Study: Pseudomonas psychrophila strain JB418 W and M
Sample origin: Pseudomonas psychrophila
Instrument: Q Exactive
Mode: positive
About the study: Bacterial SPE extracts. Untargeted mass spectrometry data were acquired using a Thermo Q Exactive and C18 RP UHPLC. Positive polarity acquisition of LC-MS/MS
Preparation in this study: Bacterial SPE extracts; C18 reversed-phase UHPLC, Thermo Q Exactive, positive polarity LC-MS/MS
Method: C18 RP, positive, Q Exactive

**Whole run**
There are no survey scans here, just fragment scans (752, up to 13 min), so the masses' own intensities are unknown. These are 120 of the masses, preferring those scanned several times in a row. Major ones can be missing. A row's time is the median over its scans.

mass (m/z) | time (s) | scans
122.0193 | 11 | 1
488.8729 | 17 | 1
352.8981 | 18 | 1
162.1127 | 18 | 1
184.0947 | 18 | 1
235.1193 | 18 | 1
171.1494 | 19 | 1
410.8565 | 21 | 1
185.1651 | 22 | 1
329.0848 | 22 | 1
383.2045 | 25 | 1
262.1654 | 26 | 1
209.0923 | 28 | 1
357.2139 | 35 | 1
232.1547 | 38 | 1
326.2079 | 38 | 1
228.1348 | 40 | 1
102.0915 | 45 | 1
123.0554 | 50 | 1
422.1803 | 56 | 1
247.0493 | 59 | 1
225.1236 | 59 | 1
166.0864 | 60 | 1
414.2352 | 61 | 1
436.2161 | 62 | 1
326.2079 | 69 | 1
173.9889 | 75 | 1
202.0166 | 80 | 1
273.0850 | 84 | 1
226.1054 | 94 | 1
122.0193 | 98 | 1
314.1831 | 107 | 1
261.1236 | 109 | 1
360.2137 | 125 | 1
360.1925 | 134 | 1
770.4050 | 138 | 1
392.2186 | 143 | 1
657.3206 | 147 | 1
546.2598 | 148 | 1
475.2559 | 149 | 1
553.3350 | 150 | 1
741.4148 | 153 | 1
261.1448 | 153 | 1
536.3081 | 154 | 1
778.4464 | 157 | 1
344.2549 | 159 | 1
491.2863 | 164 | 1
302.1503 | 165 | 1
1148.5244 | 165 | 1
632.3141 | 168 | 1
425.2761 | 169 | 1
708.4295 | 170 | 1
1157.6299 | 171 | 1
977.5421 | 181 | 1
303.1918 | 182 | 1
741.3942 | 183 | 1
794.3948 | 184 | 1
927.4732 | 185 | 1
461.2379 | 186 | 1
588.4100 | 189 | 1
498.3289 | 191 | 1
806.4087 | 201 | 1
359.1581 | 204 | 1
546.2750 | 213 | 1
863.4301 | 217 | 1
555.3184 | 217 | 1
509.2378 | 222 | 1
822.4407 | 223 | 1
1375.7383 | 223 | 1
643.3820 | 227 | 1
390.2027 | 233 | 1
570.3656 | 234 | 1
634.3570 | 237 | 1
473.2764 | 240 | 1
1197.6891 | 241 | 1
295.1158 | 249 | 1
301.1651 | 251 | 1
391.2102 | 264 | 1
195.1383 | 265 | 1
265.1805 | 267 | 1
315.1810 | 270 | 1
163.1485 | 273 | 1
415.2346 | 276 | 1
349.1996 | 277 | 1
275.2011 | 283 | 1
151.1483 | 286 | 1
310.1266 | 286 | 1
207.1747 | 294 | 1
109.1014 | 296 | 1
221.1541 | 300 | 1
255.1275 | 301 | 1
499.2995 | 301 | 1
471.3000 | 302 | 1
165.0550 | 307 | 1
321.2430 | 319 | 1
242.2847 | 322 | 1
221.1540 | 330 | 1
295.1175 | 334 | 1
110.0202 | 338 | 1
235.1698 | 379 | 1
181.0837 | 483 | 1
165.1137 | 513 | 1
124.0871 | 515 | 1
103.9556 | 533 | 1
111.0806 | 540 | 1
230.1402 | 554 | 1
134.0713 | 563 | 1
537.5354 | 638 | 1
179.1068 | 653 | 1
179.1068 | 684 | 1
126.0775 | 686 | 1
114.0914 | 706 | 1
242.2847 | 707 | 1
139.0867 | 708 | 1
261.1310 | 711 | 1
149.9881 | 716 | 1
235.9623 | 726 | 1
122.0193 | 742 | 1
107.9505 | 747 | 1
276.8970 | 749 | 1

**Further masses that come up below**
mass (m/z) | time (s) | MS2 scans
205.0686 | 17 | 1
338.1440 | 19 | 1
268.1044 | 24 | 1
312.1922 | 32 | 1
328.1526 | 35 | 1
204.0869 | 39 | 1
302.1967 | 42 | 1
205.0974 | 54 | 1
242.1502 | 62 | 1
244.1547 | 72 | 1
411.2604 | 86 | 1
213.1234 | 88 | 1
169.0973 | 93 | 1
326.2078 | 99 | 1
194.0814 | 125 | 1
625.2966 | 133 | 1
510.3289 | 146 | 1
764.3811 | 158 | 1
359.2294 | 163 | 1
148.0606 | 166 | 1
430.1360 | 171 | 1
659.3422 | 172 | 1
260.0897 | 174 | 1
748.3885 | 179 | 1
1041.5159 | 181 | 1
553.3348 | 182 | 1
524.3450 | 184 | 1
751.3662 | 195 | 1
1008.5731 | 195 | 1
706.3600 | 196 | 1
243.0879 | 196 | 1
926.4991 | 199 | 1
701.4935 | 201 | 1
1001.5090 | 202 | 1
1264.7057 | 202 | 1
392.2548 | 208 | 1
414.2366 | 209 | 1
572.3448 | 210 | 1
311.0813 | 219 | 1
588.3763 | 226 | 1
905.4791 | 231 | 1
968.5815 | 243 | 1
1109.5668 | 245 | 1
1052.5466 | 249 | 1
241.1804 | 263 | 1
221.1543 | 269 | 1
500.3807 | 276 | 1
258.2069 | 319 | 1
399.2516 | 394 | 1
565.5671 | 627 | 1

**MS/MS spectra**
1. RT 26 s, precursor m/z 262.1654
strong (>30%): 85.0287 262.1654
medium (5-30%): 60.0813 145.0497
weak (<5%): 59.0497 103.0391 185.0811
CAR 5:0;O, C12H23NO5, [M+H]+; acylcarnitine by its class-specific fragments.
Assigned peaks:
- 262.1654: C12H24NO5+ (precursor)
- 145.0497: C6H9O4+
- 103.0391: C4H7O3+
- 85.0287: C4H5O2+
- 60.0813: C3H10N+

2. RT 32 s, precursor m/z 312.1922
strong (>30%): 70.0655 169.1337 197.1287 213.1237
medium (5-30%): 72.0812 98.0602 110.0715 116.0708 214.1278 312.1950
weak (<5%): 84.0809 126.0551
Level 2: Val-pro-pro | C15H25N3O4 | [M+H]+ | CC(C)C(N)C(=O)N1CCCC1C(=O)N1CCCC1C(=O)O. Class: Organic Polymers > Polypeptides.
Assigned peaks:
- 312.1950: C15H26N3O4+ (precursor)
- 213.1237: C10H17N2O3+ (piece *N1CCCC1C(=O)N1CCCC1C(=O)O)
- 197.1287: C10H17N2O2+ (piece *C(=O)C1CCCN1C(=O)C(N)C(C)C)
- 169.1337: C9H17N2O+ (piece *C1CCCN1C(=O)C(N)C(C)C)
- 116.0708: C5H10NO2+ (piece *N1CCCC1C(=O)O)
- 72.0812: C4H10N+ valine immonium
- 70.0655: C4H8N+ pyrrolinium (proline/pyrrolidine immonium)

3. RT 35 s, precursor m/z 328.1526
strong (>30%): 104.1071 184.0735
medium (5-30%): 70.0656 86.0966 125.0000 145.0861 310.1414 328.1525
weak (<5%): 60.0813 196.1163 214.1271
A weak lead: LPC 4:0, C12H26NO7P, [M+H]+. (p = 0.62).
Assigned peaks:
- 328.1525: C12H27NO7P+ (precursor)
- 310.1414: C12H25NO6P+ (H2O lost)
- 184.0735: C5H15NO4P+
- 145.0861: C7H13O3+
- 125.0000: C2H6O4P+
- 104.1071: C5H14NO+
- 86.0966: C5H12N+
- 70.0656: C4H8N+
- 60.0813: C3H10N+

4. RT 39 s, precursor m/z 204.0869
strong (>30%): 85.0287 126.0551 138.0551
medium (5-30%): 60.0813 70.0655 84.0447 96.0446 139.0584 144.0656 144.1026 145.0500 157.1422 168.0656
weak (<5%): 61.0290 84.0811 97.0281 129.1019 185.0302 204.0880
[M+H-H2O]+ of C8H15NO6; best candidate, uncertain: N-acetylglucosamine, CC(=O)NC1C(O)OC(CO)C(O)C1O. (p = 0.56). Class: Organooxygen compounds.
Chance of each structure:
- N-acetylglucosamine, CC(=O)NC1C(O)OC(CO)C(O)C1O as [M+H-H2O]+, p=56%
- N-Acetyl-glucopyranosylamine, CC(=O)NC1OC(CO)C(O)C(O)C1O as [M+H-H2O]+, p=9%
- CC1=NC2C(O1)OC(CO)C(O)C2O as [M+H]+, p=3%
- something else, p=32%
Assigned peaks:
- 204.0880: C8H14NO5+ (precursor)
- 168.0656: C8H10NO3+ (2 H2O lost)
- 145.0500: C6H9O4+ (C2H5NO lost)
- 144.0656: C6H10NO3+ (C2H4O2 lost)
- 138.0551: C7H8NO2+
- 126.0551: C6H8NO2+ (C2H6O3 lost)
- 97.0281: C5H5O2+
- 96.0446: C5H6NO+
- 85.0287: C4H5O2+
- 84.0811: C5H10N+
- 84.0447: C4H6NO+
- 70.0655: C4H8N+
- 61.0290: C2H5O2+
- 60.0813: C3H10N+

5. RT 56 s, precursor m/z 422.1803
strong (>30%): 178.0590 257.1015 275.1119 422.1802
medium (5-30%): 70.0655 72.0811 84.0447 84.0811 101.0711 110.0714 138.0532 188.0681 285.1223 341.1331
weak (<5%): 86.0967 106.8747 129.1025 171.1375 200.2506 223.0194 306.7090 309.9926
Likely NC(Cc1cnc[nH]1)C(=O)N1CCCC1C(=O)NC(Cc1ccccc1)C(=O)O or a close isomer (C20H25N5O4, [M+Na]+). (p = 0.72). Class: Polypeptides. Another ion of the same compound would help confirm this.
Assigned peaks:
- 422.1802: C20H25N5NaO4+ (precursor)
- 275.1119: C11H16N4NaO3+
- 257.1015: C11H14N4NaO2+
- 188.0681: C9H11NNaO2+
- 178.0590: C6H9N3NaO2+
- 171.1375: C10H19O2+
- 138.0532: C5H9NNaO2+
- 129.1025: C6H13N2O+
- 110.0714: C5H8N3+
- 101.0711: C4H9N2O+
- 86.0967: C5H12N+
- 84.0811: C5H10N+
- 84.0447: C4H6NO+
- 72.0811: C4H10N+
- 70.0655: C4H8N+

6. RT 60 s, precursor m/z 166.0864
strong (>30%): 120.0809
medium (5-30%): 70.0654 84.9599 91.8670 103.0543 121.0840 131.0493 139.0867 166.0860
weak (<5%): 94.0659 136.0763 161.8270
[M+H]+ of C9H11NO2; best candidate, uncertain: Phenylalanine, NC(Cc1ccccc1)C(=O)O. (p = 0.60). Class: Carboxylic acids and derivatives.
Chance of each structure for C9H11NO2 [M+H]+:
- Phenylalanine, NC(Cc1ccccc1)C(=O)O, p=60%
- something else, p=40%
Assigned peaks:
- 166.0860: C9H12NO2+ (precursor)
- 131.0493: C9H7O+ (H2O + NH3 lost)
- 120.0809: C8H10N+ (CH2O2 lost)
- 103.0543: C8H7+ (CH5NO2 lost)
- 70.0654: C4H8N+ (C5H4O2 lost)

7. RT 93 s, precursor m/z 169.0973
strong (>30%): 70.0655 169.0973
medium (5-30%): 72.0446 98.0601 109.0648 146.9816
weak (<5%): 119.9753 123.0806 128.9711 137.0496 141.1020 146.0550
[M+H]+ of C8H12N2O2; best candidate, uncertain: Cyclo(-Ala-Pro), CC1N=C(O)C2CCCN2C1=O. (p = 0.51).
Chance of each structure for C8H12N2O2 [M+H]+:
- Cyclo(-Ala-Pro), CC1N=C(O)C2CCCN2C1=O, p=51%
- something else, p=49%
Assigned peaks:
- 169.0973: C8H13N2O2+ (precursor)
- 141.1020: C7H13N2O+ (CO lost)
- 109.0648: C7H9O+ (CH4N2O lost)
- 98.0601: C5H8NO+ (C3H5NO lost)
- 72.0446: C3H6NO+ (C5H7NO lost)
- 70.0655: C4H8N+ (C4H5NO2 lost)

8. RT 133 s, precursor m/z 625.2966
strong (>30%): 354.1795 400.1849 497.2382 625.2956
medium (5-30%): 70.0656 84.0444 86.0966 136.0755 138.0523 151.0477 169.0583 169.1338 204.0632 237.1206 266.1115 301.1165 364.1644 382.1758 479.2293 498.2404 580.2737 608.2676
Likely CC(C)C(N)C(=O)N1CCCC1C(=O)NC(Cc1ccc(O)cc1)C(=O)N1CCCC1C(=O)NC(CCC(N)=O)C(=O)O or a close isomer (C29H42N6O8, [M+Na]+). (p = 0.72). Class: Polypeptides.
Assigned peaks:
- 625.2956: C29H42N6NaO8+ (precursor)
- 580.2737: C28H39N5NaO7+ (CH3NO lost)
- 497.2382: C24H34N4NaO6+
- 479.2293: C26H31N4O5+
- 400.1849: C19H27N3NaO5+
- 382.1758: C21H24N3O4+
- 354.1795: C18H25N3NaO3+
- 301.1165: C14H18N2NaO4+
- 266.1115: C10H17N3NaO4+
- 204.0632: C9H11NNaO3+
- 169.1338: C9H17N2O+
- 169.0583: C5H10N2NaO3+
- 151.0477: C5H8N2NaO2+
- 138.0523: C5H9NNaO2+
- 136.0755: C8H10NO+
- 86.0966: C5H12N+
- 84.0444: C4H6NO+
- 70.0656: C4H8N+

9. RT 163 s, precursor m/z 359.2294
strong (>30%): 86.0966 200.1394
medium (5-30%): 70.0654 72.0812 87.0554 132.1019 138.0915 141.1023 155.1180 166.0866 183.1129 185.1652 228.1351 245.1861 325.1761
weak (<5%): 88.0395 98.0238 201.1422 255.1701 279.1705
Tentatively Asn-Leu-Ile, CCC(C)C(NC(=O)C(CC(C)C)NC(=O)C(N)CC(N)=O)C(=O)O or a related isomer (C16H30N4O5, [M+H]+). (p = 0.52).
Assigned peaks:
- 245.1861: C12H25N2O3+
- 228.1351: C10H18N3O3+
- 200.1394: C9H18N3O2+
- 185.1652: C10H21N2O+
- 183.1129: C9H15N2O2+
- 166.0866: C9H12NO2+
- 155.1180: C8H15N2O+
- 141.1023: C7H13N2O+
- 138.0915: C8H12NO+
- 132.1019: C6H14NO2+
- 98.0238: C4H4NO2+
- 88.0395: C3H6NO2+
- 87.0554: C3H7N2O+
- 86.0966: C5H12N+
- 72.0812: C4H10N+
- 70.0654: C4H8N+

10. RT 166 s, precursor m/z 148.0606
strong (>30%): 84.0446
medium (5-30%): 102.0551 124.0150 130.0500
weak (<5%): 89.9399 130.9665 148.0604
glutamic acid, C5H9NO4, [M+H]+, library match (level 2). SMILES NC(CCC(=O)O)C(=O)O.
Assigned peaks:
- 148.0604: C5H10NO4+ (precursor)
- 130.0500: C5H8NO3+ (H2O lost)
- 102.0551: C4H8NO2+ (CH2O2 lost)
- 84.0446: C4H6NO+ (CH2O2 + H2O lost)

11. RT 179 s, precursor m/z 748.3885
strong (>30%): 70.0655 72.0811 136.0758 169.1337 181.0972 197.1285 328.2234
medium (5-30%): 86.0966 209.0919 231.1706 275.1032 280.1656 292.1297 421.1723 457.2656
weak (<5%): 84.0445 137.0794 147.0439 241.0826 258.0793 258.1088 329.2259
Tentatively CC(C)CC(NC(=O)C(NC(=O)C1CCCN1C(=O)C(CCC(=O)O)NC(=O)C(CCC(N)=O)NC(=O)C(N)Cc1ccc(O)cc1)C(C)C)C(=O)O or a related isomer (C35H53N7O11, [M+H]+). (p = 0.52). Class: Carboxylic acids and derivatives.
Chance of each structure for C35H53N7O11 [M+H]+:
- CC(C)CC(NC(=O)C(NC(=O)C1CCCN1C(=O)C(CCC(=O)O)NC(=O)C(CCC(N)=O)NC(=O)C(N)Cc1ccc(O)cc1)C(C)C)C(=O)O, p=37%
- something else, p=63%
Assigned peaks:
- 421.1723: C19H25N4O7+
- 328.2234: C16H30N3O4+
- 292.1297: C14H18N3O4+
- 280.1656: C14H22N3O3+
- 275.1032: C14H15N2O4+
- 231.1706: C11H23N2O3+
- 209.0919: C10H13N2O3+
- 197.1285: C10H17N2O2+
- 181.0972: C9H13N2O2+
- 169.1337: C9H17N2O+
- 147.0439: C9H7O2+
- 136.0758: C8H10NO+
- 86.0966: C5H12N+
- 84.0445: C4H6NO+
- 72.0811: C4H10N+
- 70.0655: C4H8N+

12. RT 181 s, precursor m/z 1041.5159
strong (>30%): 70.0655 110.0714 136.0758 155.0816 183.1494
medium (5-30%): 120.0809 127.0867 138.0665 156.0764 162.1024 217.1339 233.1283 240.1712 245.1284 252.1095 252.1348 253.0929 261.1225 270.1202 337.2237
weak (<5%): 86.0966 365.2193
Tentatively CCC(C)C(NC(=O)C1CCCN1C(=O)CNC(=O)C1CCCN1C(=O)C(Cc1ccccc1)NC(=O)C1CCCN1C(=O)C(N)Cc1ccc(O)cc1)C(=O)NC(Cc1cnc[nH]1)C(=O)NC(CC(N)=O)C(=O)O or a related isomer (C51H68N12O12, [M+H]+). (p = 0.51). Class: Carboxylic acids and derivatives.
Chance of each structure for C51H68N12O12 [M+H]+:
- CCC(C)C(NC(=O)C1CCCN1C(=O)CNC(=O)C1CCCN1C(=O)C(Cc1ccccc1)NC(=O)C1CCCN1C(=O)C(N)Cc1ccc(O)cc1)C(=O)NC(Cc1cnc[nH]1)C(=O)NC(CC(N)=O)C(=O)O, p=11%
- something else, p=89%
Assigned peaks:
- 337.2237: C17H29N4O3+
- 270.1202: C10H16N5O4+
- 261.1225: C12H15N5O2+•
- 252.1348: C12H18N3O3+
- 252.1095: C10H14N5O3+
- 245.1284: C14H17N2O2+
- 240.1712: C12H22N3O2+
- 233.1283: C13H17N2O2+
- 217.1339: C13H17N2O+
- 183.1494: C10H19N2O+
- 162.1024: C9H12N3+
- 156.0764: C6H10N3O2+
- 155.0816: C7H11N2O2+
- 138.0665: C6H8N3O+
- 136.0758: C8H10NO+
- 127.0867: C6H11N2O+
- 120.0809: C8H10N+
- 110.0714: C5H8N3+
- 86.0966: C5H12N+
- 70.0655: C4H8N+

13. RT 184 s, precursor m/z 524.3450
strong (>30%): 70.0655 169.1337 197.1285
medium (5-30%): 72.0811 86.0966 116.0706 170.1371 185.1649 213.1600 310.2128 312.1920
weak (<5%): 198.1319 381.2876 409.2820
Tentatively CC(C)CC(NC(=O)C(N)C(C)C)C(=O)N1CCCC1C(=O)NC(C(=O)N1CCCC1C(=O)O)C(C)C or a related isomer (C26H45N5O6, [M+H]+). (p = 0.61). Class: Polypeptides.
Assigned peaks:
- 409.2820: C21H37N4O4+
- 312.1920: C15H26N3O4+
- 310.2128: C16H28N3O3+
- 213.1600: C11H21N2O2+
- 197.1285: C10H17N2O2+
- 185.1649: C10H21N2O+
- 169.1337: C9H17N2O+
- 116.0706: C5H10NO2+
- 86.0966: C5H12N+
- 72.0811: C4H10N+
- 70.0655: C4H8N+

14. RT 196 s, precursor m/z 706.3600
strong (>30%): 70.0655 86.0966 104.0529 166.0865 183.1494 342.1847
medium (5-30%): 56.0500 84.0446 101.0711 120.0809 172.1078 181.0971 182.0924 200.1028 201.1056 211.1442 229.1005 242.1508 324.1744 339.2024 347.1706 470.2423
Likely CCC(C)C(NC(=O)C1CCCN1C(=O)C(N)CCSC)C(=O)NC(CCC(N)=O)C(=O)NC(C)C(=O)NC(Cc1ccccc1)C(=O)O or a close isomer (C33H51N7O8S, [M+H]+). (p = 0.73). Class: Polypeptides.
Assigned peaks:
- 242.1508: C11H20N3O3+
- 211.1442: C11H19N2O2+
- 201.1056: C9H17N2OS+
- 200.1028: C8H14N3O3+
- 183.1494: C10H19N2O+
- 182.0924: C8H12N3O2+
- 181.0971: C9H13N2O2+
- 172.1078: C7H14N3O2+
- 120.0809: C8H10N+
- 104.0529: C4H10NS+
- 101.0711: C4H9N2O+
- 86.0966: C5H12N+
- 84.0446: C4H6NO+
- 70.0655: C4H8N+
- 56.0500: C3H6N+

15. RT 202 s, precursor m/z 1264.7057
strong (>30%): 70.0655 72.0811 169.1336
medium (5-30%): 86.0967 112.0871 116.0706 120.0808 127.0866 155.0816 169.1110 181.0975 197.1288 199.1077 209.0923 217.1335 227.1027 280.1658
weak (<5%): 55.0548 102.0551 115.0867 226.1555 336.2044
Tentatively CC(C)CC(NC(=O)C(NC(=O)C1CCCN1C(=O)C(N)CCC(=O)O)C(C)C)C(=O)NCC(=O)N1CCCC1C(=O)NC(C(=O)NC(CCCN=C(N)N)C(=O)NCC(=O)N1CCCC1C(=O)NC(Cc1ccccc1)C(=O)N1CCCC1C(=O)O)C(C)C or a related isomer (C60H93N15O15, [M+H]+). (p = 0.51).
Assigned peaks:
- 280.1658: C14H22N3O3+
- 227.1027: C10H15N2O4+
- 226.1555: C11H20N3O2+
- 217.1335: C13H17N2O+
- 209.0923: C10H13N2O3+
- 199.1077: C9H15N2O3+
- 197.1288: C10H17N2O2+
- 181.0975: C9H13N2O2+
- 169.1336: C9H17N2O+
- 155.0816: C7H11N2O2+
- 127.0866: C6H11N2O+
- 120.0808: C8H10N+
- 116.0706: C5H10NO2+
- 115.0867: C5H11N2O+
- 112.0871: C5H10N3+
- 86.0967: C5H12N+
- 72.0811: C4H10N+
- 70.0655: C4H8N+

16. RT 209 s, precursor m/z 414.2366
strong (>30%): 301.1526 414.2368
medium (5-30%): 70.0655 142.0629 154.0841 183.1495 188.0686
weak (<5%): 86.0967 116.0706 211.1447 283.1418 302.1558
Tentatively Leu-Ile-Phe, CCC(C)C(NC(=O)C(N)CC(C)C)C(=O)NC(Cc1ccccc1)C(=O)O or a related isomer (C21H33N3O4, [M+Na]+). (p = 0.52). Class: Polypeptides.
Assigned peaks:
- 414.2368: C21H33N3NaO4+ (precursor)
- 301.1526: C15H22N2NaO3+
- 211.1447: C11H19N2O2+
- 188.0686: C9H11NNaO2+
- 183.1495: C10H19N2O+
- 154.0841: C6H13NNaO2+
- 142.0629: C8H9NNa+
- 116.0706: C5H10NO2+
- 86.0967: C5H12N+
- 70.0655: C4H8N+

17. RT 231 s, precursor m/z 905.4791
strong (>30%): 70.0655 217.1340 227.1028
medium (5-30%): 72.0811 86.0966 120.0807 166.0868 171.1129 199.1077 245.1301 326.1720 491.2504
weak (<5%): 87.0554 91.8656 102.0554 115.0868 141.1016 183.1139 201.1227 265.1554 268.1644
Tentatively CC(NC(=O)C(N)C(C)C)C(=O)N1CCCC1C(=O)NC(Cc1ccccc1)C(=O)N1CCCC1C(=O)NC(CCC(=O)O)C(=O)NC(C(=O)NC(Cc1ccccc1)C(=O)O)C(C)C or a related isomer (C46H64N8O11, [M+H]+). (p = 0.53). Class: Carboxylic acids and derivatives.
Chance of each structure for C46H64N8O11 [M+H]+:
- CC(NC(=O)C(N)C(C)C)C(=O)N1CCCC1C(=O)NC(Cc1ccccc1)C(=O)N1CCCC1C(=O)NC(CCC(=O)O)C(=O)NC(C(=O)NC(Cc1ccccc1)C(=O)O)C(C)C, p=33%
- CC(NC(=O)C(NC(=O)C(N)Cc1ccccc1)C(C)C)C(=O)N1CCCC1C(=O)NC(Cc1ccccc1)C(=O)N1CCCC1C(=O)NC(CCC(=O)O)C(=O)NC(C(=O)O)C(C)C, p=4%
- something else, p=63%
Assigned peaks:
- 265.1554: C14H21N2O3+
- 227.1028: C10H15N2O4+
- 217.1340: C13H17N2O+
- 201.1227: C9H17N2O3+
- 199.1077: C9H15N2O3+
- 183.1139: C9H15N2O2+
- 171.1129: C8H15N2O2+
- 166.0868: C9H12NO2+
- 120.0807: C8H10N+
- 102.0554: C4H8NO2+
- 87.0554: C3H7N2O+
- 86.0966: C5H12N+
- 72.0811: C4H10N+
- 70.0655: C4H8N+

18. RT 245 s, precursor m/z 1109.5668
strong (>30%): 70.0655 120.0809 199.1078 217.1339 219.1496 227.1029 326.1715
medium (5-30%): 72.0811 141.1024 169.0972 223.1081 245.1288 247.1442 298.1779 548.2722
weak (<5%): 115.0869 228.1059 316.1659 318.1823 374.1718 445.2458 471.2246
Tentatively CC(NC(=O)C(NC(=O)C(N)Cc1ccccc1)C(C)C)C(=O)N1CCCC1C(=O)NC(Cc1ccccc1)C(=O)N1CCCC1C(=O)NC(CCC(=O)O)C(=O)NC(C(=O)NC(Cc1ccccc1)C(=O)NCC(=O)O)C(C)C or a related isomer (C57H76N10O13, [M+H]+). (p = 0.50). Class: Polypeptides.
Chance of each structure for C57H76N10O13 [M+H]+:
- CC(NC(=O)C(NC(=O)C(N)Cc1ccccc1)C(C)C)C(=O)N1CCCC1C(=O)NC(Cc1ccccc1)C(=O)N1CCCC1C(=O)NC(CCC(=O)O)C(=O)NC(C(=O)NC(Cc1ccccc1)C(=O)NCC(=O)O)C(C)C, p=22%
- something else, p=78%
Assigned peaks:
- 326.1715: C15H24N3O5+
- 318.1823: C17H24N3O3+
- 316.1659: C17H22N3O3+
- 298.1779: C15H20N7+
- 247.1442: C14H19N2O2+
- 245.1288: C14H17N2O2+
- 227.1029: C10H15N2O4+
- 223.1081: C11H15N2O3+
- 219.1496: C13H19N2O+
- 217.1339: C13H17N2O+
- 199.1078: C9H15N2O3+
- 169.0972: C8H13N2O2+
- 141.1024: C7H13N2O+
- 120.0809: C8H10N+
- 72.0811: C4H10N+
- 70.0655: C4H8N+

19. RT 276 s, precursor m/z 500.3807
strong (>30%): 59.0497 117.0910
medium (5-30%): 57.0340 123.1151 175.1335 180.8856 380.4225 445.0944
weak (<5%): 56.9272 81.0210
[M+NH4]+ of C24H50O9, probably PPG (8), CC(O)COC(C)COC(C)COC(C)COC(C)COC(C)COC(C)COC(C)CO. (p = 0.71). Class: Organooxygen compounds.
Chance of each structure for C24H50O9 [M+NH4]+:
- PPG (8), CC(O)COC(C)COC(C)COC(C)COC(C)COC(C)COC(C)COC(C)CO, p=71%
- CC(O)COC(C)COC(C)COC(C)COCC(C)OCC(C)OCC(C)OCC(C)O, p=6%
- something else, p=23%
Assigned peaks:
- 175.1335: C9H19O3+
- 117.0910: C6H13O2+
- 59.0497: C3H7O+
- 57.0340: C3H5O+

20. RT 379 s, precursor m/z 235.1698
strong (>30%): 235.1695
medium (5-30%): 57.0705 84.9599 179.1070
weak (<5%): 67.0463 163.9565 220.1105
[M+H]+ of C15H22O2, probably 3,5-Ditert-butyl-4-hydroxybenzaldehyde, CC(C)(C)c1cc(C=O)cc(C(C)(C)C)c1O. (p = 0.76).
Chance of each structure for C15H22O2 [M+H]+:
- 3,5-Ditert-butyl-4-hydroxybenzaldehyde, CC(C)(C)c1cc(C=O)cc(C(C)(C)C)c1O, p=76%
- 3,5-Di-tert-butylsalicylaldehyde, CC(C)(C)c1cc(C=O)c(O)c(C(C)(C)C)c1, p=11%
- something else, p=13%
Assigned peaks:
- 235.1695: C15H23O2+ (precursor)
- 179.1070: C11H15O2+ (piece *c1cc(C=O)cc(C(C)(C)C)c1O)
- 57.0705: C4H9+ (piece *C(C)(C)C)

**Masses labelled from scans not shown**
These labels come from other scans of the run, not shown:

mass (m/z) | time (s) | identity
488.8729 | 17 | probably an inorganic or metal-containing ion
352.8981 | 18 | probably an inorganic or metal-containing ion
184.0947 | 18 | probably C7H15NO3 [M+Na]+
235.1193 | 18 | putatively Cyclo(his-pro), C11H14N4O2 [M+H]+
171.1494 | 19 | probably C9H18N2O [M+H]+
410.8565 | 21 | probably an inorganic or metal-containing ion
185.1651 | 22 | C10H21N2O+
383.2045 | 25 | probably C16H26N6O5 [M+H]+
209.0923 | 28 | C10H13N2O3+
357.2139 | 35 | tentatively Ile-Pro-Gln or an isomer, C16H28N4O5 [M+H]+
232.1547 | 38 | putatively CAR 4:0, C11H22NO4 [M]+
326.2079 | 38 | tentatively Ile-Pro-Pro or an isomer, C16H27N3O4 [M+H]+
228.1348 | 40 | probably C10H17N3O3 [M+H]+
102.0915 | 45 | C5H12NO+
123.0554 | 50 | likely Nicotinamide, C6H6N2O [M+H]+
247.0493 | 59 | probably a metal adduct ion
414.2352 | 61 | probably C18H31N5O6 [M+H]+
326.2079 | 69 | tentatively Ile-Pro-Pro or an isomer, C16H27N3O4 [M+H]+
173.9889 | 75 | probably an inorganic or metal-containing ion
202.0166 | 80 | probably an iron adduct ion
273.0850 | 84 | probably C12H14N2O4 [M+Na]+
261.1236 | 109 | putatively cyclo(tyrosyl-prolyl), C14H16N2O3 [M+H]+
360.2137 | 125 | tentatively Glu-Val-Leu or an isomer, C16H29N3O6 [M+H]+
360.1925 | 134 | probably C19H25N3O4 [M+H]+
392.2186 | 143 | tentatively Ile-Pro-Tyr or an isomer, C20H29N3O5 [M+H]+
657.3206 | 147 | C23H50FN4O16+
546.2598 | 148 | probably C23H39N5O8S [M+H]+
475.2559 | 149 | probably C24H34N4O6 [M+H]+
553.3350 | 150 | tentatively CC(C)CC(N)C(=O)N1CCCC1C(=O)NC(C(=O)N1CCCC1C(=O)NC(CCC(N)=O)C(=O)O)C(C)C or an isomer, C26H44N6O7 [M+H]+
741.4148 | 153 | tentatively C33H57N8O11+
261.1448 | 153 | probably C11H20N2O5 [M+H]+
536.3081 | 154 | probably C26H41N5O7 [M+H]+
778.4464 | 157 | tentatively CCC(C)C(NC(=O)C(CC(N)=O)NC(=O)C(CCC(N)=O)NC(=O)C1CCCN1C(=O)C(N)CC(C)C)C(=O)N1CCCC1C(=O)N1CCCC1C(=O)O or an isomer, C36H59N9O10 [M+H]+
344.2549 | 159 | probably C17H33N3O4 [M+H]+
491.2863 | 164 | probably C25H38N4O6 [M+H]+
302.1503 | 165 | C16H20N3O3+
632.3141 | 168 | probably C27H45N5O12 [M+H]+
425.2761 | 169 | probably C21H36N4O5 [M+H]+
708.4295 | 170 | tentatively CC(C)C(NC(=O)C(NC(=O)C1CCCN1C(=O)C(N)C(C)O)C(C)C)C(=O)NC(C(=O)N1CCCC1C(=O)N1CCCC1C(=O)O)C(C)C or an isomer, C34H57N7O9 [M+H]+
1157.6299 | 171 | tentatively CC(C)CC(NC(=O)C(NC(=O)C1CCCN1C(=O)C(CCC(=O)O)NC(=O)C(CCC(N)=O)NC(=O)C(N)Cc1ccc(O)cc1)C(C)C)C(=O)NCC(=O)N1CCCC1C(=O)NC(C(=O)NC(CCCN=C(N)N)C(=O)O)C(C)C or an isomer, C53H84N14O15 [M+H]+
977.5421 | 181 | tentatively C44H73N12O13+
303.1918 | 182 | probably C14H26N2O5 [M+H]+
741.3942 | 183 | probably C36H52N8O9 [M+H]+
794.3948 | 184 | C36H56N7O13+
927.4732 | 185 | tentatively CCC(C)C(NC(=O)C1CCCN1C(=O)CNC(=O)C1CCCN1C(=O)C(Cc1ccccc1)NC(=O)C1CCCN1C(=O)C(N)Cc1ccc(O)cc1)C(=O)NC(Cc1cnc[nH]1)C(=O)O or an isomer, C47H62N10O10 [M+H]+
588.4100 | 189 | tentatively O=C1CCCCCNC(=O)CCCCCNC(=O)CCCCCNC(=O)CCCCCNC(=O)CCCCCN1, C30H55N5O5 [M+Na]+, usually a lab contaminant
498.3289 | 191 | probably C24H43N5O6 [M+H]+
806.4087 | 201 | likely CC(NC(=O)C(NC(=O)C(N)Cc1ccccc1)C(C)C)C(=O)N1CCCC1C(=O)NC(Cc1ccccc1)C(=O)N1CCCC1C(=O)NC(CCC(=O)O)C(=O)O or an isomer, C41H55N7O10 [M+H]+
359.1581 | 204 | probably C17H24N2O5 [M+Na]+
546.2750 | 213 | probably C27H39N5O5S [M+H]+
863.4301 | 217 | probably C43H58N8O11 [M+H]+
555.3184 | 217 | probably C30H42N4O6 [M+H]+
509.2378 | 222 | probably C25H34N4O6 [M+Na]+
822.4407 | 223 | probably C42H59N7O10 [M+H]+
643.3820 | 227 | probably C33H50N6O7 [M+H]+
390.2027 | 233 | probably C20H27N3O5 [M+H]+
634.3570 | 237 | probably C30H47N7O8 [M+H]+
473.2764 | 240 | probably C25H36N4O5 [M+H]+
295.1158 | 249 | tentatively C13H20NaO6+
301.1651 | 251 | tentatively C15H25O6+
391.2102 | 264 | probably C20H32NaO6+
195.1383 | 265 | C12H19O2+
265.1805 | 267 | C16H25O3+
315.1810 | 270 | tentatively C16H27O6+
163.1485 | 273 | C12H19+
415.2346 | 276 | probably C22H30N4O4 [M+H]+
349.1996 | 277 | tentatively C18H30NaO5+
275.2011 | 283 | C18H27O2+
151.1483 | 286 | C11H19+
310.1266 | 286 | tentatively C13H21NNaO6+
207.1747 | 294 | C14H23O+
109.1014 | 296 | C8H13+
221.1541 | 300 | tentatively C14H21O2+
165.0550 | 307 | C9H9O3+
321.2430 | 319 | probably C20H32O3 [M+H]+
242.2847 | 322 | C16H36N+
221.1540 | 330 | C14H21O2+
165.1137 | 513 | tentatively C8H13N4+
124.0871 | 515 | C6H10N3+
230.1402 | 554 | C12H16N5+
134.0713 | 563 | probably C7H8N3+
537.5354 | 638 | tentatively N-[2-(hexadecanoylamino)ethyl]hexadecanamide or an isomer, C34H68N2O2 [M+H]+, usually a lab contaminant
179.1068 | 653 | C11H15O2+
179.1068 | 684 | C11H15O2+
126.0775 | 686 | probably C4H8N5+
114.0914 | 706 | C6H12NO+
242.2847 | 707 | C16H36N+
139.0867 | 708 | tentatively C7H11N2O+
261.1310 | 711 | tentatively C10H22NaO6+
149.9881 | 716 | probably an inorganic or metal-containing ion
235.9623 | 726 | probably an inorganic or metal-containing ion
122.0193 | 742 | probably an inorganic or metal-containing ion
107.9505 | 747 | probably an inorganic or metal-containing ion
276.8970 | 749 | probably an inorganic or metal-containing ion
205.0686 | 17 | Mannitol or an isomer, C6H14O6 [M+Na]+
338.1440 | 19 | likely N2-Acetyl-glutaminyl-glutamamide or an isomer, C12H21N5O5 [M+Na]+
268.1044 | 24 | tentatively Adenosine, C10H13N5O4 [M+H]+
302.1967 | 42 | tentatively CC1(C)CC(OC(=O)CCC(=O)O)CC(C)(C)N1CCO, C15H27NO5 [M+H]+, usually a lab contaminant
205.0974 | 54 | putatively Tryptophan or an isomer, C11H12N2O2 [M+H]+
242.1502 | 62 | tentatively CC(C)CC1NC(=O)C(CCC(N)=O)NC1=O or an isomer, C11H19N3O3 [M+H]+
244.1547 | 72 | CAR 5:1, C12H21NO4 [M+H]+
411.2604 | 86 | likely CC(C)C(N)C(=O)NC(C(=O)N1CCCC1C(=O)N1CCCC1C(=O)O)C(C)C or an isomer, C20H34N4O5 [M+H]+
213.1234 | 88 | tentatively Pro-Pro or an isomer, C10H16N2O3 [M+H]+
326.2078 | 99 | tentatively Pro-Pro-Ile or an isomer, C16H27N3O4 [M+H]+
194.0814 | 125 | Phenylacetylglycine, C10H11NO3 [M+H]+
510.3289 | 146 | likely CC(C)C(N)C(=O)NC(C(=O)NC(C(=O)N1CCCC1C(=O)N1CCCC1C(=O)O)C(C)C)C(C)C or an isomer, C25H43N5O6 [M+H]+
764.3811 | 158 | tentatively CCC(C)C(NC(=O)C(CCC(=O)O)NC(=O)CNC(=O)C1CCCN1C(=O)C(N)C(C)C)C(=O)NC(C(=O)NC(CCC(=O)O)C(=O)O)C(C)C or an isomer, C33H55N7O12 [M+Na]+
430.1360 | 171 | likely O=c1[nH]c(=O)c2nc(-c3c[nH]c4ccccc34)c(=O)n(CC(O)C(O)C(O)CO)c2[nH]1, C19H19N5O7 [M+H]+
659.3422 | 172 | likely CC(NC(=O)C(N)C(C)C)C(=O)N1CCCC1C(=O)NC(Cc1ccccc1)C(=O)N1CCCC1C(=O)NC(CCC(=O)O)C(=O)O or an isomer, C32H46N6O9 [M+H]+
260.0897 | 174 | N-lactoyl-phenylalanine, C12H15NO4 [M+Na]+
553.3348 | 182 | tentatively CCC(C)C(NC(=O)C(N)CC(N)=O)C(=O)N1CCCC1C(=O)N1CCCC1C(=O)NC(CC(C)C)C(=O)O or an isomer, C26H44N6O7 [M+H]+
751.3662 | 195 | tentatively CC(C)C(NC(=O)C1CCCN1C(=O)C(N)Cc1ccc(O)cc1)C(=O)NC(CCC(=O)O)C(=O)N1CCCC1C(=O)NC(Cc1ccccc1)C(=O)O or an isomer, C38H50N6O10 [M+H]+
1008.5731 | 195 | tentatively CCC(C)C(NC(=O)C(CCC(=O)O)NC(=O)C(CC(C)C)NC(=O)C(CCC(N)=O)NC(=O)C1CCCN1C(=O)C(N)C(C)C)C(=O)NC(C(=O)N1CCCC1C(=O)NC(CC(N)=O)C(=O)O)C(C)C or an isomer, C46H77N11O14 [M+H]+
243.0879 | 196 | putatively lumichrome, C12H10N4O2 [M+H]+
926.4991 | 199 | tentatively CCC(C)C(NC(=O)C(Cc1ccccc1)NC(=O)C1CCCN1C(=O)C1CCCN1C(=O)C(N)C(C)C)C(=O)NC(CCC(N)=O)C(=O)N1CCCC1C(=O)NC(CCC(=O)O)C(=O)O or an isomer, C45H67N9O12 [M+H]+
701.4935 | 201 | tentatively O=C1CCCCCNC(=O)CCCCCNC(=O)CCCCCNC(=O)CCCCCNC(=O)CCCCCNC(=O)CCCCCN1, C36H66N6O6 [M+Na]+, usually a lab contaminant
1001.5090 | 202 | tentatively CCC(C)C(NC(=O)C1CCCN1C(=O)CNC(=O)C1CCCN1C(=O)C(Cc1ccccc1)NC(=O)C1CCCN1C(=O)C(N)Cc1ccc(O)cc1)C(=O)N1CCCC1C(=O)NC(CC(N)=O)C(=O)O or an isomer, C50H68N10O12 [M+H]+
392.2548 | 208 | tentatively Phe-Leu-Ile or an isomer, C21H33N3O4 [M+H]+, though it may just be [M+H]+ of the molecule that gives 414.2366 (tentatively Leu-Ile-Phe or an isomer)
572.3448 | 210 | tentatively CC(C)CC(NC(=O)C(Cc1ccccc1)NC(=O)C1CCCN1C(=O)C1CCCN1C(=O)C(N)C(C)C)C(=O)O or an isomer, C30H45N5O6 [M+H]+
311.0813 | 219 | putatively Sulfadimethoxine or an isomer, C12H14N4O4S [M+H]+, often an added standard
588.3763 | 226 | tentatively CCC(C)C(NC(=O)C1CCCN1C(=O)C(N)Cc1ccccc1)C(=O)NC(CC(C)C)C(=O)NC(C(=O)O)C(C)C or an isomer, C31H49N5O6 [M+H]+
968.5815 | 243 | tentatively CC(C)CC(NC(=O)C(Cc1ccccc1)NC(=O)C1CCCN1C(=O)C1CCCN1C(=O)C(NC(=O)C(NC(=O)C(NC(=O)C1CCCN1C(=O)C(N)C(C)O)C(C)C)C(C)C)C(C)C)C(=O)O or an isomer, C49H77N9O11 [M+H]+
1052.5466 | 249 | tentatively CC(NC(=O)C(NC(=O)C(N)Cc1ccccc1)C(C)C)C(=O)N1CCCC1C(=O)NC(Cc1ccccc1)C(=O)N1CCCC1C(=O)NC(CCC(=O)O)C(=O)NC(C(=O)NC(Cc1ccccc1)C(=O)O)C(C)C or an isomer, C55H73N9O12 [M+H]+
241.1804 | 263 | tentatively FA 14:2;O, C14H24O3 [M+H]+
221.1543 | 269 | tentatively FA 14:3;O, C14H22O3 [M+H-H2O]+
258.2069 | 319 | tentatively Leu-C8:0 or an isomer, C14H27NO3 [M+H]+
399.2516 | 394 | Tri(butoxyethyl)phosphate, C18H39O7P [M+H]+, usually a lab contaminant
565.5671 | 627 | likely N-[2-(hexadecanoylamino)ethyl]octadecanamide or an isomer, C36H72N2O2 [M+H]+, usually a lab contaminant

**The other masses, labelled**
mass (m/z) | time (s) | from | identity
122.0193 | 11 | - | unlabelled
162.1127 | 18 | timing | probably [M+H]+ of the molecule that gives 184.0947 (C7H15NO3)
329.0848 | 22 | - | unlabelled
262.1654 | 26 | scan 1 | CAR 5:0;O, C12H23NO5 [M+H]+
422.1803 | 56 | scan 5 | likely NC(Cc1cnc[nH]1)C(=O)N1CCCC1C(=O)NC(Cc1ccccc1)C(=O)O or an isomer, C20H25N5O4 [M+Na]+
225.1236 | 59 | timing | probably [M+H-NH3]+ of the molecule that gives 242.1502 (tentatively CC(C)CC1NC(=O)C(CCC(N)=O)NC1=O or an isomer)
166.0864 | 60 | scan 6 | tentatively Phenylalanine, C9H11NO2 [M+H]+
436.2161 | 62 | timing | probably [M+Na]+ of the molecule that gives 414.2352 (C18H31N5O6)
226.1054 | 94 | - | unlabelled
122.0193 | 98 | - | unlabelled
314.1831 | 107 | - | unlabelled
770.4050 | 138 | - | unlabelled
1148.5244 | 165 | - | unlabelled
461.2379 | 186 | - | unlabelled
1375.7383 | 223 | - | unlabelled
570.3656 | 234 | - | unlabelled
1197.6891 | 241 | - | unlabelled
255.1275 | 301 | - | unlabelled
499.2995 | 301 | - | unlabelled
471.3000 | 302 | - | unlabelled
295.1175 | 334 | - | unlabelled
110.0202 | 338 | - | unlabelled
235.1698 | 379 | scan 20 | likely 3,5-Ditert-butyl-4-hydroxybenzaldehyde, C15H22O2 [M+H]+, usually a lab contaminant
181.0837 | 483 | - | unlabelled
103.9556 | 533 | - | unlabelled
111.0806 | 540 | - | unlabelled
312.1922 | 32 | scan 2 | putatively Val-pro-pro, C15H25N3O4 [M+H]+
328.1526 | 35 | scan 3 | tentatively LPC 4:0, C12H26NO7P [M+H]+
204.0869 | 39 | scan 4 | tentatively N-acetylglucosamine, C8H15NO6 [M+H-H2O]+
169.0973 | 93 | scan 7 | tentatively Cyclo(-Ala-Pro), C8H12N2O2 [M+H]+
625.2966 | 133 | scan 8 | likely CC(C)C(N)C(=O)N1CCCC1C(=O)NC(Cc1ccc(O)cc1)C(=O)N1CCCC1C(=O)NC(CCC(N)=O)C(=O)O or an isomer, C29H42N6O8 [M+Na]+
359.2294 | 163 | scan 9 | tentatively Asn-Leu-Ile or an isomer, C16H30N4O5 [M+H]+
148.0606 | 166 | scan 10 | putatively glutamic acid, C5H9NO4 [M+H]+
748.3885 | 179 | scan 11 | tentatively CC(C)CC(NC(=O)C(NC(=O)C1CCCN1C(=O)C(CCC(=O)O)NC(=O)C(CCC(N)=O)NC(=O)C(N)Cc1ccc(O)cc1)C(C)C)C(=O)O or an isomer, C35H53N7O11 [M+H]+
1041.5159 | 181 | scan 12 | tentatively CCC(C)C(NC(=O)C1CCCN1C(=O)CNC(=O)C1CCCN1C(=O)C(Cc1ccccc1)NC(=O)C1CCCN1C(=O)C(N)Cc1ccc(O)cc1)C(=O)NC(Cc1cnc[nH]1)C(=O)NC(CC(N)=O)C(=O)O or an isomer, C51H68N12O12 [M+H]+
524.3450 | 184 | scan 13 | tentatively CC(C)CC(NC(=O)C(N)C(C)C)C(=O)N1CCCC1C(=O)NC(C(=O)N1CCCC1C(=O)O)C(C)C or an isomer, C26H45N5O6 [M+H]+
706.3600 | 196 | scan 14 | likely CCC(C)C(NC(=O)C1CCCN1C(=O)C(N)CCSC)C(=O)NC(CCC(N)=O)C(=O)NC(C)C(=O)NC(Cc1ccccc1)C(=O)O or an isomer, C33H51N7O8S [M+H]+
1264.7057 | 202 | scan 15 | tentatively CC(C)CC(NC(=O)C(NC(=O)C1CCCN1C(=O)C(N)CCC(=O)O)C(C)C)C(=O)NCC(=O)N1CCCC1C(=O)NC(C(=O)NC(CCCN=C(N)N)C(=O)NCC(=O)N1CCCC1C(=O)NC(Cc1ccccc1)C(=O)N1CCCC1C(=O)O)C(C)C or an isomer, C60H93N15O15 [M+H]+
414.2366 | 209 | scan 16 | tentatively Leu-Ile-Phe or an isomer, C21H33N3O4 [M+Na]+
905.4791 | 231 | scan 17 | tentatively CC(NC(=O)C(N)C(C)C)C(=O)N1CCCC1C(=O)NC(Cc1ccccc1)C(=O)N1CCCC1C(=O)NC(CCC(=O)O)C(=O)NC(C(=O)NC(Cc1ccccc1)C(=O)O)C(C)C or an isomer, C46H64N8O11 [M+H]+
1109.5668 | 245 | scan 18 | tentatively CC(NC(=O)C(NC(=O)C(N)Cc1ccccc1)C(C)C)C(=O)N1CCCC1C(=O)NC(Cc1ccccc1)C(=O)N1CCCC1C(=O)NC(CCC(=O)O)C(=O)NC(C(=O)NC(Cc1ccccc1)C(=O)NCC(=O)O)C(C)C or an isomer, C57H76N10O13 [M+H]+
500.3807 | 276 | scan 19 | likely PPG (8), C24H50O9 [M+NH4]+, usually a lab contaminant

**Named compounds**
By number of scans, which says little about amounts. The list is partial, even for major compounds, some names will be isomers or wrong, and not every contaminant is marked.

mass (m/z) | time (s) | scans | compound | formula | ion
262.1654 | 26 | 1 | CAR 5:0;O | C12H23NO5 | [M+H]+
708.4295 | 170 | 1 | tentatively CC(C)C(NC(=O)C(NC(=O)C1CCCN1C(=O)C(N)C(C)O)C(C)C)C(=O)NC(C(=O)N1CCCC1C(=O)N1CCCC1C(=O)O)C(C)C or an isomer | C34H57N7O9 | [M+H]+
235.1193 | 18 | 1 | putatively Cyclo(his-pro) | C11H14N4O2 | [M+H]+
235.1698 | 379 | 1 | likely 3,5-Ditert-butyl-4-hydroxybenzaldehyde, usually a lab contaminant | C15H22O2 | [M+H]+
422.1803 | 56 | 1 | likely NC(Cc1cnc[nH]1)C(=O)N1CCCC1C(=O)NC(Cc1ccccc1)C(=O)O or an isomer | C20H25N5O4 | [M+Na]+
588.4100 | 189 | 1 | tentatively O=C1CCCCCNC(=O)CCCCCNC(=O)CCCCCNC(=O)CCCCCNC(=O)CCCCCN1, usually a lab contaminant | C30H55N5O5 | [M+Na]+
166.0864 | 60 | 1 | tentatively Phenylalanine | C9H11NO2 | [M+H]+
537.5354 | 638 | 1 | tentatively N-[2-(hexadecanoylamino)ethyl]hexadecanamide or an isomer, usually a lab contaminant | C34H68N2O2 | [M+H]+
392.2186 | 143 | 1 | tentatively Ile-Pro-Tyr or an isomer | C20H29N3O5 | [M+H]+
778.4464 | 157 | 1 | tentatively CCC(C)C(NC(=O)C(CC(N)=O)NC(=O)C(CCC(N)=O)NC(=O)C1CCCN1C(=O)C(N)CC(C)C)C(=O)N1CCCC1C(=O)N1CCCC1C(=O)O or an isomer | C36H59N9O10 | [M+H]+
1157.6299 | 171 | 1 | tentatively CC(C)CC(NC(=O)C(NC(=O)C1CCCN1C(=O)C(CCC(=O)O)NC(=O)C(CCC(N)=O)NC(=O)C(N)Cc1ccc(O)cc1)C(C)C)C(=O)NCC(=O)N1CCCC1C(=O)NC(C(=O)NC(CCCN=C(N)N)C(=O)O)C(C)C or an isomer | C53H84N14O15 | [M+H]+
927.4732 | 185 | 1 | tentatively CCC(C)C(NC(=O)C1CCCN1C(=O)CNC(=O)C1CCCN1C(=O)C(Cc1ccccc1)NC(=O)C1CCCN1C(=O)C(N)Cc1ccc(O)cc1)C(=O)NC(Cc1cnc[nH]1)C(=O)O or an isomer | C47H62N10O10 | [M+H]+
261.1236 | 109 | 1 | putatively cyclo(tyrosyl-prolyl) | C14H16N2O3 | [M+H]+
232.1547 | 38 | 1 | putatively CAR 4:0 | C11H22NO4 | [M]+
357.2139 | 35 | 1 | tentatively Ile-Pro-Gln or an isomer | C16H28N4O5 | [M+H]+
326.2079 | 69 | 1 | tentatively Ile-Pro-Pro or an isomer | C16H27N3O4 | [M+H]+
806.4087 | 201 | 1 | likely CC(NC(=O)C(NC(=O)C(N)Cc1ccccc1)C(C)C)C(=O)N1CCCC1C(=O)NC(Cc1ccccc1)C(=O)N1CCCC1C(=O)NC(CCC(=O)O)C(=O)O or an isomer | C41H55N7O10 | [M+H]+
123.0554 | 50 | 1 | likely Nicotinamide | C6H6N2O | [M+H]+
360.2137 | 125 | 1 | tentatively Glu-Val-Leu or an isomer | C16H29N3O6 | [M+H]+
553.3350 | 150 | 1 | tentatively CC(C)CC(N)C(=O)N1CCCC1C(=O)NC(C(=O)N1CCCC1C(=O)NC(CCC(N)=O)C(=O)O)C(C)C or an isomer | C26H44N6O7 | [M+H]+
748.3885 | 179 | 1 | tentatively CC(C)CC(NC(=O)C(NC(=O)C1CCCN1C(=O)C(CCC(=O)O)NC(=O)C(CCC(N)=O)NC(=O)C(N)Cc1ccc(O)cc1)C(C)C)C(=O)O or an isomer | C35H53N7O11 | [M+H]+
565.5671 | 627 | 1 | likely N-[2-(hexadecanoylamino)ethyl]octadecanamide or an isomer, usually a lab contaminant | C36H72N2O2 | [M+H]+
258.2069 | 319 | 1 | tentatively Leu-C8:0 or an isomer | C14H27NO3 | [M+H]+
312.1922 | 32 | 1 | putatively Val-pro-pro | C15H25N3O4 | [M+H]+
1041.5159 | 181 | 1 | tentatively CCC(C)C(NC(=O)C1CCCN1C(=O)CNC(=O)C1CCCN1C(=O)C(Cc1ccccc1)NC(=O)C1CCCN1C(=O)C(N)Cc1ccc(O)cc1)C(=O)NC(Cc1cnc[nH]1)C(=O)NC(CC(N)=O)C(=O)O or an isomer | C51H68N12O12 | [M+H]+
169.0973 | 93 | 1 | tentatively Cyclo(-Ala-Pro) | C8H12N2O2 | [M+H]+
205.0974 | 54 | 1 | putatively Tryptophan or an isomer | C11H12N2O2 | [M+H]+
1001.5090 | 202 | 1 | tentatively CCC(C)C(NC(=O)C1CCCN1C(=O)CNC(=O)C1CCCN1C(=O)C(Cc1ccccc1)NC(=O)C1CCCN1C(=O)C(N)Cc1ccc(O)cc1)C(=O)N1CCCC1C(=O)NC(CC(N)=O)C(=O)O or an isomer | C50H68N10O12 | [M+H]+
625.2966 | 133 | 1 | likely CC(C)C(N)C(=O)N1CCCC1C(=O)NC(Cc1ccc(O)cc1)C(=O)N1CCCC1C(=O)NC(CCC(N)=O)C(=O)O or an isomer | C29H42N6O8 | [M+Na]+
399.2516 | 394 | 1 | Tri(butoxyethyl)phosphate, usually a lab contaminant | C18H39O7P | [M+H]+
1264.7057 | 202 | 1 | tentatively CC(C)CC(NC(=O)C(NC(=O)C1CCCN1C(=O)C(N)CCC(=O)O)C(C)C)C(=O)NCC(=O)N1CCCC1C(=O)NC(C(=O)NC(CCCN=C(N)N)C(=O)NCC(=O)N1CCCC1C(=O)NC(Cc1ccccc1)C(=O)N1CCCC1C(=O)O)C(C)C or an isomer | C60H93N15O15 | [M+H]+
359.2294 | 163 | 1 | tentatively Asn-Leu-Ile or an isomer | C16H30N4O5 | [M+H]+
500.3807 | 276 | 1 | likely PPG (8), usually a lab contaminant | C24H50O9 | [M+NH4]+
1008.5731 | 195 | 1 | tentatively CCC(C)C(NC(=O)C(CCC(=O)O)NC(=O)C(CC(C)C)NC(=O)C(CCC(N)=O)NC(=O)C1CCCN1C(=O)C(N)C(C)C)C(=O)NC(C(=O)N1CCCC1C(=O)NC(CC(N)=O)C(=O)O)C(C)C or an isomer | C46H77N11O14 | [M+H]+
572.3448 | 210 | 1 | tentatively CC(C)CC(NC(=O)C(Cc1ccccc1)NC(=O)C1CCCN1C(=O)C1CCCN1C(=O)C(N)C(C)C)C(=O)O or an isomer | C30H45N5O6 | [M+H]+
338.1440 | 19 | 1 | likely N2-Acetyl-glutaminyl-glutamamide or an isomer | C12H21N5O5 | [M+Na]+
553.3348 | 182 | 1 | tentatively CCC(C)C(NC(=O)C(N)CC(N)=O)C(=O)N1CCCC1C(=O)N1CCCC1C(=O)NC(CC(C)C)C(=O)O or an isomer | C26H44N6O7 | [M+H]+
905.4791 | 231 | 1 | tentatively CC(NC(=O)C(N)C(C)C)C(=O)N1CCCC1C(=O)NC(Cc1ccccc1)C(=O)N1CCCC1C(=O)NC(CCC(=O)O)C(=O)NC(C(=O)NC(Cc1ccccc1)C(=O)O)C(C)C or an isomer | C46H64N8O11 | [M+H]+
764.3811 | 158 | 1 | tentatively CCC(C)C(NC(=O)C(CCC(=O)O)NC(=O)CNC(=O)C1CCCN1C(=O)C(N)C(C)C)C(=O)NC(C(=O)NC(CCC(=O)O)C(=O)O)C(C)C or an isomer | C33H55N7O12 | [M+Na]+
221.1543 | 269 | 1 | tentatively FA 14:3;O | C14H22O3 | [M+H-H2O]+
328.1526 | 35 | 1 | tentatively LPC 4:0 | C12H26NO7P | [M+H]+
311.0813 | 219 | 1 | putatively Sulfadimethoxine or an isomer, often an added standard | C12H14N4O4S | [M+H]+
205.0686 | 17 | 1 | Mannitol or an isomer | C6H14O6 | [M+Na]+
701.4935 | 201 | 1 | tentatively O=C1CCCCCNC(=O)CCCCCNC(=O)CCCCCNC(=O)CCCCCNC(=O)CCCCCNC(=O)CCCCCN1, usually a lab contaminant | C36H66N6O6 | [M+Na]+
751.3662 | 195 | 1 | tentatively CC(C)C(NC(=O)C1CCCN1C(=O)C(N)Cc1ccc(O)cc1)C(=O)NC(CCC(=O)O)C(=O)N1CCCC1C(=O)NC(Cc1ccccc1)C(=O)O or an isomer | C38H50N6O10 | [M+H]+
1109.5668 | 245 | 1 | tentatively CC(NC(=O)C(NC(=O)C(N)Cc1ccccc1)C(C)C)C(=O)N1CCCC1C(=O)NC(Cc1ccccc1)C(=O)N1CCCC1C(=O)NC(CCC(=O)O)C(=O)NC(C(=O)NC(Cc1ccccc1)C(=O)NCC(=O)O)C(C)C or an isomer | C57H76N10O13 | [M+H]+
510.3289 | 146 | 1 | likely CC(C)C(N)C(=O)NC(C(=O)NC(C(=O)N1CCCC1C(=O)N1CCCC1C(=O)O)C(C)C)C(C)C or an isomer | C25H43N5O6 | [M+H]+
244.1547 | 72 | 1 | CAR 5:1 | C12H21NO4 | [M+H]+
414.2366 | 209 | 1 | tentatively Leu-Ile-Phe or an isomer | C21H33N3O4 | [M+Na]+
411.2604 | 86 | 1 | likely CC(C)C(N)C(=O)NC(C(=O)N1CCCC1C(=O)N1CCCC1C(=O)O)C(C)C or an isomer | C20H34N4O5 | [M+H]+
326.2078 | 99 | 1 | tentatively Pro-Pro-Ile or an isomer | C16H27N3O4 | [M+H]+
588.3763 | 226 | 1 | tentatively CCC(C)C(NC(=O)C1CCCN1C(=O)C(N)Cc1ccccc1)C(=O)NC(CC(C)C)C(=O)NC(C(=O)O)C(C)C or an isomer | C31H49N5O6 | [M+H]+
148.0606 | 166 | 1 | putatively glutamic acid | C5H9NO4 | [M+H]+
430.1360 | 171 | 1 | likely O=c1[nH]c(=O)c2nc(-c3c[nH]c4ccccc34)c(=O)n(CC(O)C(O)C(O)CO)c2[nH]1 | C19H19N5O7 | [M+H]+
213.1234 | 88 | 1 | tentatively Pro-Pro or an isomer | C10H16N2O3 | [M+H]+
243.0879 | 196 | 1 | putatively lumichrome | C12H10N4O2 | [M+H]+
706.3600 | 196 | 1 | likely CCC(C)C(NC(=O)C1CCCN1C(=O)C(N)CCSC)C(=O)NC(CCC(N)=O)C(=O)NC(C)C(=O)NC(Cc1ccccc1)C(=O)O or an isomer | C33H51N7O8S | [M+H]+
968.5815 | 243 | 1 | tentatively CC(C)CC(NC(=O)C(Cc1ccccc1)NC(=O)C1CCCN1C(=O)C1CCCN1C(=O)C(NC(=O)C(NC(=O)C(NC(=O)C1CCCN1C(=O)C(N)C(C)O)C(C)C)C(C)C)C(C)C)C(=O)O or an isomer | C49H77N9O11 | [M+H]+
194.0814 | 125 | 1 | Phenylacetylglycine | C10H11NO3 | [M+H]+
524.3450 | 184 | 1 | tentatively CC(C)CC(NC(=O)C(N)C(C)C)C(=O)N1CCCC1C(=O)NC(C(=O)N1CCCC1C(=O)O)C(C)C or an isomer | C26H45N5O6 | [M+H]+
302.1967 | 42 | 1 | tentatively CC1(C)CC(OC(=O)CCC(=O)O)CC(C)(C)N1CCO, usually a lab contaminant | C15H27NO5 | [M+H]+
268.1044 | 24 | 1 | tentatively Adenosine | C10H13N5O4 | [M+H]+
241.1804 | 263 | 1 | tentatively FA 14:2;O | C14H24O3 | [M+H]+
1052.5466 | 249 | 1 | tentatively CC(NC(=O)C(NC(=O)C(N)Cc1ccccc1)C(C)C)C(=O)N1CCCC1C(=O)NC(Cc1ccccc1)C(=O)N1CCCC1C(=O)NC(CCC(=O)O)C(=O)NC(C(=O)NC(Cc1ccccc1)C(=O)O)C(C)C or an isomer | C55H73N9O12 | [M+H]+
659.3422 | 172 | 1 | likely CC(NC(=O)C(N)C(C)C)C(=O)N1CCCC1C(=O)NC(Cc1ccccc1)C(=O)N1CCCC1C(=O)NC(CCC(=O)O)C(=O)O or an isomer | C32H46N6O9 | [M+H]+
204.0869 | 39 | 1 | tentatively N-acetylglucosamine | C8H15NO6 | [M+H-H2O]+
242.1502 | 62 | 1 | tentatively CC(C)CC1NC(=O)C(CCC(N)=O)NC1=O or an isomer | C11H19N3O3 | [M+H]+
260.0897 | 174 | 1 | N-lactoyl-phenylalanine | C12H15NO4 | [M+Na]+
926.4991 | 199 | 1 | tentatively CCC(C)C(NC(=O)C(Cc1ccccc1)NC(=O)C1CCCN1C(=O)C1CCCN1C(=O)C(N)C(C)C)C(=O)NC(CCC(N)=O)C(=O)N1CCCC1C(=O)NC(CCC(=O)O)C(=O)O or an isomer | C45H67N9O12 | [M+H]+